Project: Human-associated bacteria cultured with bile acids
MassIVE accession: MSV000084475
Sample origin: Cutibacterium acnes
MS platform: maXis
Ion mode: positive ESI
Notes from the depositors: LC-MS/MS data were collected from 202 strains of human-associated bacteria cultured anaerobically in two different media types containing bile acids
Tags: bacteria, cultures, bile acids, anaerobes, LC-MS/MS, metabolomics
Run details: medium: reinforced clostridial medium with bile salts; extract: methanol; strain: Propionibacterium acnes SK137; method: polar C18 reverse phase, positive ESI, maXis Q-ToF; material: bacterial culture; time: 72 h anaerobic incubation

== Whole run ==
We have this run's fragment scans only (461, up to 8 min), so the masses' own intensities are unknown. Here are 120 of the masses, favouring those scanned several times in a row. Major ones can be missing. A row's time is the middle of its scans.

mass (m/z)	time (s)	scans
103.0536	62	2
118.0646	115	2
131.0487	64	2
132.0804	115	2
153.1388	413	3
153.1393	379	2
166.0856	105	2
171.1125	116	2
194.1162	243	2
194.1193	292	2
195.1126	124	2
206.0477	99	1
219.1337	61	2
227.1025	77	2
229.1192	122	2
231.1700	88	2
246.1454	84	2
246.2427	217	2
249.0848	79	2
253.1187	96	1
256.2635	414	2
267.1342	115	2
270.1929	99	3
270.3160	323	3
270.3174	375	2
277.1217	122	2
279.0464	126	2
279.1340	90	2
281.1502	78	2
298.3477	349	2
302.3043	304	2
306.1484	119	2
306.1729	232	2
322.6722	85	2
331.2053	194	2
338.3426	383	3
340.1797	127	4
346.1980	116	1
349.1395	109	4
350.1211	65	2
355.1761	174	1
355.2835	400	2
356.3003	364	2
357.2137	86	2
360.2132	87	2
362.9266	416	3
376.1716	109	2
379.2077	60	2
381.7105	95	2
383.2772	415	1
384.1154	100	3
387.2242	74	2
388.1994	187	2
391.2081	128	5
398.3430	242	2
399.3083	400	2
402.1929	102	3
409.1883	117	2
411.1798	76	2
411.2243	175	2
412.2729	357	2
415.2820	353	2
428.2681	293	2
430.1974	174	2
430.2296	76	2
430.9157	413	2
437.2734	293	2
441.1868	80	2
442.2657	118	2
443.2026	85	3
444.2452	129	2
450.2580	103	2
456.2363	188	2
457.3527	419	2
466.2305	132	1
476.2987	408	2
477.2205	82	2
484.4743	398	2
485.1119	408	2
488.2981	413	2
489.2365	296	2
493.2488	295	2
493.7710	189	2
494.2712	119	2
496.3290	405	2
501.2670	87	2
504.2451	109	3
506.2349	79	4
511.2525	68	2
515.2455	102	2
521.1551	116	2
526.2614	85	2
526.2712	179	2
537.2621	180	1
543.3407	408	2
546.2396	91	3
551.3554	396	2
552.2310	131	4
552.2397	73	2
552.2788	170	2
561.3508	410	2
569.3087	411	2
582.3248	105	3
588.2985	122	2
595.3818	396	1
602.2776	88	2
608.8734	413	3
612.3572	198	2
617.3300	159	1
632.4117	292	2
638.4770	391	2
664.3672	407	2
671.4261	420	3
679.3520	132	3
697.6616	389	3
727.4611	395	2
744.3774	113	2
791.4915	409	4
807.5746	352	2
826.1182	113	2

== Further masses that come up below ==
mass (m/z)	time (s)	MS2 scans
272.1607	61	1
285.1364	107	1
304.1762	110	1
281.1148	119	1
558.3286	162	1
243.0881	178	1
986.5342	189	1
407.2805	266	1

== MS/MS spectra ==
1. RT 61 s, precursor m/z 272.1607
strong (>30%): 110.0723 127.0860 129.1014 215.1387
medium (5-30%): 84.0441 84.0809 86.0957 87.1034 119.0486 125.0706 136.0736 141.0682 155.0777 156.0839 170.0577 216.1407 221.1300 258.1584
Tentatively Gly-Pro-Val, CC(C)C(NC(=O)C1CCCN1C(=O)CN)C(=O)O or a related isomer (C12H21N3O4, [M+H]+). Confidence 0.63.
Annotated peaks:
  215.1387 C10H19N2O3+
  129.1014 C6H13N2O+
  127.0860 C6H11N2O+
  125.0706 C6H9N2O+
  119.0486 C8H7O+
  86.0957 C5H12N+
  84.0809 C5H10N+
  84.0441 C4H6NO+

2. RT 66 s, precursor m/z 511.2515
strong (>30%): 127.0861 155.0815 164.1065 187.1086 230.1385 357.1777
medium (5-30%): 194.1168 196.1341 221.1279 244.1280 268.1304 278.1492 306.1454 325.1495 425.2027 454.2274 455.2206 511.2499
Tentatively CC(NC(=O)C1CCCN1C(=O)CNC(=O)C1CC(O)CN1C(=O)C1CCCN1C(=O)CN)C(=O)O or a related isomer (C22H34N6O8, [M+H]+). Confidence 0.68. Likely class: Polypeptides.
Annotated peaks:
  511.2499 C22H35N6O8+ (precursor)
  454.2274 C20H32N5O7+
  425.2027 C19H29N4O7+
  357.1777 C15H25N4O6+
  325.1495 C14H21N4O5+
  306.1454 C15H20N3O4+
  278.1492 C14H20N3O3+
  230.1385 C11H20NO4+
  221.1279 C12H17N2O2+
  196.1341 C11H18NO2+
  194.1168 C11H16NO2+
  187.1086 C8H15N2O3+
  164.1065 C10H14NO+
  155.0815 C7H11N2O2+
  127.0861 C6H11N2O+

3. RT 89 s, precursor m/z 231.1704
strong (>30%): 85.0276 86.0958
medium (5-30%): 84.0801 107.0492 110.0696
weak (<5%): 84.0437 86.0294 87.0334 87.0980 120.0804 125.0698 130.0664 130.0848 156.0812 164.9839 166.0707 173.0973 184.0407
Tentatively ValylIsoleucine, CCC(C)C(NC(=O)C(N)C(C)C)C(=O)O or a related isomer (C11H22N2O3, [M+H]+). Confidence 0.59. Likely class: Carboxylic acids and derivatives.
Annotated peaks:
  107.0492 C7H7O+
  86.0958 C5H12N+
  85.0276 C4H5O2+
  84.0801 C5H10N+

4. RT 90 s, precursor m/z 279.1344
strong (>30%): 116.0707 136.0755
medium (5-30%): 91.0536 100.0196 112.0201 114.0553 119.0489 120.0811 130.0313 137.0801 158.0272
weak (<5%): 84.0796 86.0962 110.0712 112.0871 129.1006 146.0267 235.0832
C14H18N2O4, [M+H]+: tyrosyl-proline or an isomer (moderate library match). NC(Cc1ccc(O)cc1)C(=O)N1CCCC1C(=O)O. Compound class: Organic acids and derivatives > Carboxylic acids and derivatives.
Annotated peaks:
  136.0755 C8H10NO+
  120.0811 C8H10N+
  119.0489 C8H7O+
  116.0707 C5H10NO2+
  114.0553 C5H8NO2+
  91.0536 C7H7+
  86.0962 C5H12N+

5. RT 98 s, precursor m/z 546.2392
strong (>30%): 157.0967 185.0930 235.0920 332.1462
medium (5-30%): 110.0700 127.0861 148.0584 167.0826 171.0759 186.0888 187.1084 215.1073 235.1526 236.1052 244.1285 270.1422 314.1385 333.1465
C22H36N5O11+; most likely C22H35N5O11 as [M+H]+. No structure assigned. Confidence 0.93. Likely class: Polypeptides.
Annotated peaks:
  333.1465 C20H19N3O2+•
  332.1462 C13H22N3O7+
  244.1285 C10H18N3O4+
  235.0920 C8H15N2O6+
  215.1073 C14H15O2+
  187.1084 C8H15N2O3+
  185.0930 C8H13N2O3+
  171.0759 C7H11N2O3+
  157.0967 C7H13N2O2+
  127.0861 C6H11N2O+
Structure candidates for C22H35N5O11 [M+H]+, most likely first:
  CC(C)C(NC(=O)C(N)CC(=O)O)C(=O)N1CCCC1C(=O)NC(CO)C(=O)NC(CCC(=O)O)C(=O)O (in silico) (0.22)
  other (0.78)

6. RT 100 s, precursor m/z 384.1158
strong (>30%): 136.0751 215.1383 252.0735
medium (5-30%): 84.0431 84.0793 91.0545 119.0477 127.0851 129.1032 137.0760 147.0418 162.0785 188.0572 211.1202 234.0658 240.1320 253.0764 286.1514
Likely S-N6-succinyladenosine, O=C(O)CC(Nc1ncnc2c1ncn2C1OC(CO)C(O)C1O)C(=O)O (C14H17N5O8, [M+H]+). Confidence 0.79. Likely class: Purine nucleosides.
Annotated peaks:
  252.0735 C9H10N5O4+ (*n1cnc2c(NC(CC(=O)O)C(=O)O)ncnc21)
  188.0572 C8H6N5O+
  162.0785 C9H10N2O+•
  136.0751 C8H10NO+
  129.1032 C6H13N2O+
  119.0477 C6H5N3+•
  91.0545 C7H7+
Structure candidates for C14H17N5O8 [M+H]+, most likely first:
  S-N6-succinyladenosine, O=C(O)CC(Nc1ncnc2c1ncn2C1OC(CO)C(O)C1O)C(=O)O (0.79)
  other (0.21)

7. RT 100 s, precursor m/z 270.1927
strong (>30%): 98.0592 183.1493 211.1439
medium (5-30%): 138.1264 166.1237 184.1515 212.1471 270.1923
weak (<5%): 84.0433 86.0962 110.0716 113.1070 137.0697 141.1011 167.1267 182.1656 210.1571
C12H24N5O2+; most likely C12H23N5O2 as [M+H]+. No structure assigned. Confidence 0.97. Likely class: Carboxylic acids and derivatives.
Annotated peaks:
  270.1923 C12H24N5O2+ (precursor)
  211.1439 C11H19N2O2+
  183.1493 C10H19N2O+
  98.0592 C5H8NO+
  86.0962 C5H12N+
Structure candidates for C12H23N5O2 [M+H]+, most likely first:
  cyclo(L-Leu-Arg), CC(C)CC1NC(=O)C(CCCNC(=N)N)NC1=O (0.44)
  CCC(C)C1NC(=O)C(CCCNC(=N)N)NC1=O (in silico) (0.07)
  other (0.49)

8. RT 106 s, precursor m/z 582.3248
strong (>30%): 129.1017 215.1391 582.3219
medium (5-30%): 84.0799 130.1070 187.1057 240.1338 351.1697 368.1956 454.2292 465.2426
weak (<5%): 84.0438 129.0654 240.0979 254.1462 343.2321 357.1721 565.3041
C26H44N7O8+; most likely C26H43N7O8 as [M+H]+. No structure assigned. Confidence 0.95. Likely class: Polypeptides.
Annotated peaks:
  582.3219 C26H44N7O8+ (precursor)
  454.2292 C20H32N5O7+
  254.1462 C7H20N5O5+
  240.1338 C11H18N3O3+
  215.1391 C10H19N2O3+
  129.1017 C6H13N2O+
  129.0654 C5H9N2O2+
  84.0799 C5H10N+

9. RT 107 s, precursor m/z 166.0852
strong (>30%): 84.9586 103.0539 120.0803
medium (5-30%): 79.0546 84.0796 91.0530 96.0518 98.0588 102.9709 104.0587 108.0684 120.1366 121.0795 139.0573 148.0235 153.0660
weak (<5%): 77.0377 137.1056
Likely Phenylalanine, NC(Cc1ccccc1)C(=O)O (C9H11NO2, [M+H]+). This scan alone may not settle the call. Confidence 0.79.
Annotated peaks:
  120.0803 C8H10N+ phenylalanine immonium
  103.0539 C8H7+
  79.0546 C6H7+ (*c1ccccc1)
  77.0377 C6H5+ phenyl
Structure candidates for C9H11NO2 [M+H]+, most likely first:
  Phenylalanine, NC(Cc1ccccc1)C(=O)O (0.79)
  other (0.21)

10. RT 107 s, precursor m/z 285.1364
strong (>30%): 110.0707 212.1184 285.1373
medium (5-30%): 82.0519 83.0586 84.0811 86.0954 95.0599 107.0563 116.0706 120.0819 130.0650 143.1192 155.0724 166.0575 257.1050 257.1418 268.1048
Tentatively CYCLO(-HIS-PHE), O=C1NC(Cc2cnc[nH]2)C(=O)NC1Cc1ccccc1 or a related isomer (C15H16N4O2, [M+H]+). Confidence 0.59. Likely class: Carboxylic acids and derivatives.
Annotated peaks:
  285.1373 C15H17N4O2+ (precursor)
  212.1184 C13H14N3+
  130.0650 C9H8N+
  116.0706 C5H10NO2+
  110.0707 C5H8N3+
  95.0599 C5H7N2+
  84.0811 C5H10N+

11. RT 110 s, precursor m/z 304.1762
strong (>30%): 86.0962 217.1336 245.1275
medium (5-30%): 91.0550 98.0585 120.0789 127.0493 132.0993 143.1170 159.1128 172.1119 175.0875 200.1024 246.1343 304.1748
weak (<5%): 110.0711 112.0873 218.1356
[M+H]+ of C15H21N5O2; probably N=C(N)NCCCC1NC(=O)C(Cc2ccccc2)NC1=O or a near isomer. Confidence 0.72. Likely class: Carboxylic acids and derivatives.
Annotated peaks:
  304.1748 C15H22N5O2+ (precursor)
  246.1343 C12H16N5O+
  245.1275 C14H17N2O2+
  217.1336 C13H17N2O+
  175.0875 C10H11N2O+
  172.1119 C12H14N+
  159.1128 C7H15N2O2+
  143.1170 C7H15N2O+
  127.0493 C5H7N2O2+
  112.0873 C5H10N3+
  110.0711 C5H8N3+
  91.0550 C7H7+
  86.0962 C5H12N+

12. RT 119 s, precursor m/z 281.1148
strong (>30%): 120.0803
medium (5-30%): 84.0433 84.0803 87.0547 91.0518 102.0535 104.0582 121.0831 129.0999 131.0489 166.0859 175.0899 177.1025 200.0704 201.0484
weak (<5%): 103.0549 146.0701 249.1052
Tentatively Asp-Phe, NC(CC(=O)O)C(=O)NC(Cc1ccccc1)C(=O)O or a related isomer (C13H16N2O5, [M+H]+). This scan alone may not settle the call. Confidence 0.51.
Annotated peaks:
  200.0704 C12H10NO2+
  177.1025 C10H13N2O+
  166.0859 C9H12NO2+
  131.0489 C9H7O+
  120.0803 C8H10N+
  103.0549 C8H7+
  87.0547 C3H7N2O+
  84.0803 C5H10N+

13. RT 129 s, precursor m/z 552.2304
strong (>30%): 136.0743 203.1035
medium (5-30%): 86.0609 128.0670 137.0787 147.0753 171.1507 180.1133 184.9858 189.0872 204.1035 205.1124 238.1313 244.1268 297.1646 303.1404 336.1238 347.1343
C24H34N5O10+; most likely C24H33N5O10 as [M+H]+. No structure assigned. Confidence 0.92. Likely class: Polypeptides. This scan alone may not settle the call.
Annotated peaks:
  303.1404 C9H23N2O9+
  238.1313 C12H18N2O3+•
  203.1035 C8H15N2O4+
  189.0872 C7H13N2O4+
  180.1133 C9H14N3O+
  136.0743 C6H8N4+•
  86.0609 C4H8NO+
Structure candidates for C24H33N5O10 [M+H]+, most likely first:
  CC(NC(=O)C(N)CC(=O)O)C(=O)NC(Cc1ccc(O)cc1)C(=O)N1CCCC1C(=O)NC(CO)C(=O)O (0.49)
  other (0.51)

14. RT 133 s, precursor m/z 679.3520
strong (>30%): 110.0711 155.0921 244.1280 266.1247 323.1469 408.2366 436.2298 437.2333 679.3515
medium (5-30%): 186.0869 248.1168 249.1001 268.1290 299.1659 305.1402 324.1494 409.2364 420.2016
C29H47N10O9+; most likely C29H46N10O9 as [M+H]+. No structure assigned. Confidence 0.98. Likely class: Polypeptides.
Annotated peaks:
  679.3515 C29H47N10O9+ (precursor)
  420.2016 C22H30NO7+
  248.1168 C16H14N3+
  186.0869 C7H12N3O3+
  155.0921 C6H11N4O+
  110.0711 C5H8N3+
Structure candidates for C29H46N10O9 [M+H]+, most likely first:
  CC(C)CC(NC(=O)CNC(=O)C(CCC(N)=O)NC(=O)C(N)Cc1cnc[nH]1)C(=O)N1CCCC1C(=O)NC(CCC(N)=O)C(=O)O (0.46)
  CCC(C)C(NC(=O)CNC(=O)C(CCC(N)=O)NC(=O)C(N)Cc1cnc[nH]1)C(=O)N1CCCC1C(=O)NC(CCC(N)=O)C(=O)O (in silico) (0.05)
  other (0.49)

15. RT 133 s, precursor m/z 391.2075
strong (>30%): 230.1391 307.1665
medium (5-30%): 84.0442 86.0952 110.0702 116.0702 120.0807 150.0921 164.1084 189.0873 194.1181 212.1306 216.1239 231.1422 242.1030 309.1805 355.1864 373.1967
C17H31N2O8+; most likely C17H30N2O8 as [M+H]+. No structure assigned. Confidence 0.92. Likely class: Carboxylic acids and derivatives.
Annotated peaks:
  373.1967 C17H29N2O7+
  355.1864 C17H27N2O6+
  309.1805 C16H25N2O4+
  307.1665 C16H23N2O4+
  242.1030 C11H16NO5+
  230.1391 C11H20NO4+
  216.1239 C10H18NO4+
  212.1306 C14H16N2+•
  194.1181 C11H16NO2+
  189.0873 C7H13N2O4+
  150.0921 C9H12NO+
  120.0807 C8H10N+
  116.0702 C5H10NO2+
  84.0442 C4H6NO+
Structure candidates for C17H30N2O8 [M+H]+, most likely first:
  CC(C)CC(NCC(=O)C(O)C(O)C(O)CO)C(=O)N1CCCC1C(=O)O (in silico) (0.12)
  CCC(C)C(NCC(=O)C(O)C(O)C(O)CO)C(=O)N1CCCC1C(=O)O (in silico) (0.04)
  other (0.84)

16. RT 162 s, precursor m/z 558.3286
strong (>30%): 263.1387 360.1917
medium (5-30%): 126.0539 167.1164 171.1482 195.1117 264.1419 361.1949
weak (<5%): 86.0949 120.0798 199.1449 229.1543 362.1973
[M+H]+ of C29H43N5O6; probably CC(C)C(N)C(=O)NC(C(=O)N1CCCC1C(=O)N1CCCC1C(=O)NC(Cc1ccccc1)C(=O)O)C(C)C or a near isomer. Confidence 0.78. Likely class: Polypeptides.
Annotated peaks:
  360.1917 C19H26N3O4+
  263.1387 C14H19N2O3+
  120.0798 C8H10N+

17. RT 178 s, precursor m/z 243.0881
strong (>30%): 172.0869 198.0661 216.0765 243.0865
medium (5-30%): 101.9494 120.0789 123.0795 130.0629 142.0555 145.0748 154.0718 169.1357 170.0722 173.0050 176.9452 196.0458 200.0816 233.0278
Likely lumichrome, Cc1cc2nc3[nH]c(=O)[nH]c(=O)c3nc2cc1C (C12H10N4O2, [M+H]+). Confidence 0.83. Likely class: Pteridines and derivatives. This scan alone may not settle the call.
Annotated peaks:
  243.0865 C12H11N4O2+ (precursor)
  216.0765 C11H10N3O2+
  200.0816 C11H10N3O+
  198.0661 C11H8N3O+
  172.0869 C10H10N3+
Structure candidates for C12H10N4O2 [M+H]+, most likely first:
  lumichrome, Cc1cc2nc3[nH]c(=O)[nH]c(=O)c3nc2cc1C (0.83)
  other (0.17)

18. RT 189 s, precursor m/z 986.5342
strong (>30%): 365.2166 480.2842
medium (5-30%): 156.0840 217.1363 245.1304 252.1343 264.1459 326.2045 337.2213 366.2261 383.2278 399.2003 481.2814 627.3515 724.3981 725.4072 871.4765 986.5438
Tentatively CCC(C)C(NC(=O)C1CCCN1C(=O)CNC(=O)C1CCCN1C(=O)C(Cc1ccccc1)NC(=O)C1CCCN1C(=O)C(Cc1ccc(O)cc1)NC(=O)C(N)C(C)C)C(=O)N1CCCC1C(=O)O or a related isomer (C51H71N9O11, [M+H]+). Confidence 0.50. Likely class: Carboxylic acids and derivatives.
Annotated peaks:
  986.5438 C51H72N9O11+ (precursor)
  264.1459 C12H18N5O2+
  252.1343 C12H18N3O3+

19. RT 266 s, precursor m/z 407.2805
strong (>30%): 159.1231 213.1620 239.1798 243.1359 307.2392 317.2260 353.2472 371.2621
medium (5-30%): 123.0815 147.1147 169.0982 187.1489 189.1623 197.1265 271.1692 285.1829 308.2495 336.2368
Tentatively 3-alpha-7-beta-12-keto, CC(CCC(=O)O)C1CCC2C3C(O)CC4CC(O)CCC4(C)C3CC(=O)C12C or a related isomer (C24H38O5, [M+H]+). Some main peaks are unassigned, so the spectrum may be mixed.

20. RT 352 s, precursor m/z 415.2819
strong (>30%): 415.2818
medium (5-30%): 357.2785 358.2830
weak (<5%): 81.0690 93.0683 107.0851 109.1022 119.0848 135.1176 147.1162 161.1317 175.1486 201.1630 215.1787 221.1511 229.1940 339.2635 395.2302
Tentative: Deoxycholic acid (C24H40O4, [M+Na]+), CC(CCC(=O)O)C1CCC2C3CCC4CC(O)CCC4(C)C3CC(O)C12C, or a close isomer. The isomer CC(CCC(=O)O)C1CCC2C3CCC4C(O)C(O)CCC4(C)C3CCC12C fits about as well. (Lipids and lipid-like molecules / Steroids and steroid derivatives).
Annotated peaks:
  415.2818 C24H40NaO4+ (precursor)
  357.2785 C24H37O2+
  221.1511 C12H22NaO2+
  215.1787 C16H23+
  201.1630 C15H21+
  175.1486 C13H19+
  161.1317 C12H17+
  147.1162 C11H15+
  135.1176 C10H15+
  119.0848 C9H11+
  107.0851 C8H11+

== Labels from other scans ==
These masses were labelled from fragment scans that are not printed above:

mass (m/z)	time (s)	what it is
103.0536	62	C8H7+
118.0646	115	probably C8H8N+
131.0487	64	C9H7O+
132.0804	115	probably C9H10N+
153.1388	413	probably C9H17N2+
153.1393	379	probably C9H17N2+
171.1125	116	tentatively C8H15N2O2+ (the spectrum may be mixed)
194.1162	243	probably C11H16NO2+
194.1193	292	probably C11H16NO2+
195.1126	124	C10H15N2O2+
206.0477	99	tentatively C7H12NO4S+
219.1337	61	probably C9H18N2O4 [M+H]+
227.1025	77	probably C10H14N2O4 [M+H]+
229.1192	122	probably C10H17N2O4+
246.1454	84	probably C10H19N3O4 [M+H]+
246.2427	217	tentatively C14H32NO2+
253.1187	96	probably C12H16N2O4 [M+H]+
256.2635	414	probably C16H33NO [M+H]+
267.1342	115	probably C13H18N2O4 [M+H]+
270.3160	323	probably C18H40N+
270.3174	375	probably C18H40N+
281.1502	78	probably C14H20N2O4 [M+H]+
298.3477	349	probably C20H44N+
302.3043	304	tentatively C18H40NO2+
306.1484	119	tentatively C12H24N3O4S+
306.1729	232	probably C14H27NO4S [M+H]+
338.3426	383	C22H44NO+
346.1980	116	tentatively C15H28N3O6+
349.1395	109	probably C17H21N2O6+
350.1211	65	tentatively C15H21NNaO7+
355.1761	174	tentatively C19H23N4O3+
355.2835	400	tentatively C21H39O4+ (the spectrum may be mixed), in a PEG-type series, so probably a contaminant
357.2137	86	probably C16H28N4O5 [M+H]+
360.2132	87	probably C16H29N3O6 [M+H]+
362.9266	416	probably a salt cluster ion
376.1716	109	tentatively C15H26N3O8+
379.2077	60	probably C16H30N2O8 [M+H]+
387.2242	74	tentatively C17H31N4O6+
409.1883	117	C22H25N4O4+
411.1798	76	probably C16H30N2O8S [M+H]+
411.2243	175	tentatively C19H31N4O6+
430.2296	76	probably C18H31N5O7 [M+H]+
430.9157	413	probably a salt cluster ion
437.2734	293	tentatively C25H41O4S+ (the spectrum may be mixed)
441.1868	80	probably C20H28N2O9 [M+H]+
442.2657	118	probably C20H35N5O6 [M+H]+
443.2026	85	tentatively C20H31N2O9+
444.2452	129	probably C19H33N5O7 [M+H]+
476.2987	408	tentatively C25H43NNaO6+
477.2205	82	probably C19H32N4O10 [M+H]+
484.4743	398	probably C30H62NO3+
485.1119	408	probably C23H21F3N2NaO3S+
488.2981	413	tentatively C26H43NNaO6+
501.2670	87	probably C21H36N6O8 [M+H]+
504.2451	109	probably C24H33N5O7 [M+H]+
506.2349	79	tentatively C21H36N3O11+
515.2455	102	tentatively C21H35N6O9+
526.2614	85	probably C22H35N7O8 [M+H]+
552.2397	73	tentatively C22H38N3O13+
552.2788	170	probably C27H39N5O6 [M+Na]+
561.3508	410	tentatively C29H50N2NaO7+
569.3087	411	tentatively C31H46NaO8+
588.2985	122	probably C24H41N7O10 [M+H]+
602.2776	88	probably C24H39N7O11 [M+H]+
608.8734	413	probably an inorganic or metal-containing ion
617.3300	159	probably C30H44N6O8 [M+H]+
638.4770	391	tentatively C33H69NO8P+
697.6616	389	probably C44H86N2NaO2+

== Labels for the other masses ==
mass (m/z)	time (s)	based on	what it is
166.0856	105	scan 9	likely Phenylalanine, C9H11NO2 [M+H]+
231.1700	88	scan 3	tentatively ValylIsoleucine or an isomer, C11H22N2O3 [M+H]+
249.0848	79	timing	probably [M+Na]+ of the molecule that gives 227.1025 (C10H14N2O4)
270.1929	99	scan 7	probably C12H23N5O2 [M+H]+
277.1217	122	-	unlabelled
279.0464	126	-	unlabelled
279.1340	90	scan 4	tentatively tyrosyl-proline or an isomer, C14H18N2O4 [M+H]+
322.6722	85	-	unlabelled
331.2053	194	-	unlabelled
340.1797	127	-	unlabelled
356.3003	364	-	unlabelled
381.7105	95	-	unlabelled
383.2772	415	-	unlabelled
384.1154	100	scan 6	likely S-N6-succinyladenosine, C14H17N5O8 [M+H]+
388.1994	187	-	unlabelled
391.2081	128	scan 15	probably C17H30N2O8 [M+H]+
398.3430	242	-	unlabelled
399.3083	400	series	probably a PEG-type polymer or detergent, one of a series 44.026 Da apart in neutral mass
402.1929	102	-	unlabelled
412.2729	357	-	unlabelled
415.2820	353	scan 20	tentatively Deoxycholic acid or an isomer, C24H40O4 [M+Na]+
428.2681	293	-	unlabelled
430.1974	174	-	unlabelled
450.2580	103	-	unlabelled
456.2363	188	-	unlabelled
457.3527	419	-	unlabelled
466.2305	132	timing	probably [M+Na]+ of the molecule that gives 444.2452 (C19H33N5O7)
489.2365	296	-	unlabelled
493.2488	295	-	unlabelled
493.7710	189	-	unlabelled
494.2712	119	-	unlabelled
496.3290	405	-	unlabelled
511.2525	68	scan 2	tentatively CC(NC(=O)C1CCCN1C(=O)CNC(=O)C1CC(O)CN1C(=O)C1CCCN1C(=O)CN)C(=O)O or an isomer, C22H34N6O8 [M+H]+
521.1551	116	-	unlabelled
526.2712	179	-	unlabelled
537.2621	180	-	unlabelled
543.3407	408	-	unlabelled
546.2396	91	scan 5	probably C22H35N5O11 [M+H]+
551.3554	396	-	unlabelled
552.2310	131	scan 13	probably C24H33N5O10 [M+H]+
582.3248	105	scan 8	probably C26H43N7O8 [M+H]+
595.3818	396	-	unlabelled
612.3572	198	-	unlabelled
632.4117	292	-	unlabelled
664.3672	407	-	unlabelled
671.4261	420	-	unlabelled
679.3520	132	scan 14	probably C29H46N10O9 [M+H]+
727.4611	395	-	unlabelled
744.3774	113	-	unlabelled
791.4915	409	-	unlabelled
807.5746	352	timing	probably [2M+Na]+ of the molecule that gives 415.2820 (tentatively Deoxycholic acid or an isomer)
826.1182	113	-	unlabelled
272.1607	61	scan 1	tentatively Gly-Pro-Val or an isomer, C12H21N3O4 [M+H]+
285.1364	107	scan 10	tentatively CYCLO(-HIS-PHE) or an isomer, C15H16N4O2 [M+H]+
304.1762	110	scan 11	likely N=C(N)NCCCC1NC(=O)C(Cc2ccccc2)NC1=O or an isomer, C15H21N5O2 [M+H]+
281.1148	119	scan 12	tentatively Asp-Phe or an isomer, C13H16N2O5 [M+H]+
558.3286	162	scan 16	likely CC(C)C(N)C(=O)NC(C(=O)N1CCCC1C(=O)N1CCCC1C(=O)NC(Cc1ccccc1)C(=O)O)C(C)C or an isomer, C29H43N5O6 [M+H]+
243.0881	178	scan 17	likely lumichrome, C12H10N4O2 [M+H]+
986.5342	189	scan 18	tentatively CCC(C)C(NC(=O)C1CCCN1C(=O)CNC(=O)C1CCCN1C(=O)C(Cc1ccccc1)NC(=O)C1CCCN1C(=O)C(Cc1ccc(O)cc1)NC(=O)C(N)C(C)C)C(=O)N1CCCC1C(=O)O or an isomer, C51H71N9O11 [M+H]+
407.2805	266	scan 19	tentatively 3-alpha-7-beta-12-keto or an isomer, C24H38O5 [M+H]+ (the spectrum may be mixed)

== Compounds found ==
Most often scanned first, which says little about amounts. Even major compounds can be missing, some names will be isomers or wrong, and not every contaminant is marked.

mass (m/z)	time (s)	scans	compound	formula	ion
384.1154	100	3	likely S-N6-succinyladenosine	C14H17N5O8	[M+H]+
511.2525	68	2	tentatively CC(NC(=O)C1CCCN1C(=O)CNC(=O)C1CC(O)CN1C(=O)C1CCCN1C(=O)CN)C(=O)O or an isomer	C22H34N6O8	[M+H]+
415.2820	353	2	tentatively Deoxycholic acid or an isomer	C24H40O4	[M+Na]+
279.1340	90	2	tentatively tyrosyl-proline or an isomer	C14H18N2O4	[M+H]+
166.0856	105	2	likely Phenylalanine	C9H11NO2	[M+H]+
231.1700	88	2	tentatively ValylIsoleucine or an isomer	C11H22N2O3	[M+H]+
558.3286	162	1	likely CC(C)C(N)C(=O)NC(C(=O)N1CCCC1C(=O)N1CCCC1C(=O)NC(Cc1ccccc1)C(=O)O)C(C)C or an isomer	C29H43N5O6	[M+H]+
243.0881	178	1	likely lumichrome	C12H10N4O2	[M+H]+
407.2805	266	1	tentatively 3-alpha-7-beta-12-keto or an isomer (the spectrum may be mixed)	C24H38O5	[M+H]+
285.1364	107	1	tentatively CYCLO(-HIS-PHE) or an isomer	C15H16N4O2	[M+H]+
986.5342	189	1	tentatively CCC(C)C(NC(=O)C1CCCN1C(=O)CNC(=O)C1CCCN1C(=O)C(Cc1ccccc1)NC(=O)C1CCCN1C(=O)C(Cc1ccc(O)cc1)NC(=O)C(N)C(C)C)C(=O)N1CCCC1C(=O)O or an isomer	C51H71N9O11	[M+H]+
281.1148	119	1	tentatively Asp-Phe or an isomer	C13H16N2O5	[M+H]+
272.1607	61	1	tentatively Gly-Pro-Val or an isomer	C12H21N3O4	[M+H]+
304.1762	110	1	likely N=C(N)NCCCC1NC(=O)C(Cc2ccccc2)NC1=O or an isomer	C15H21N5O2	[M+H]+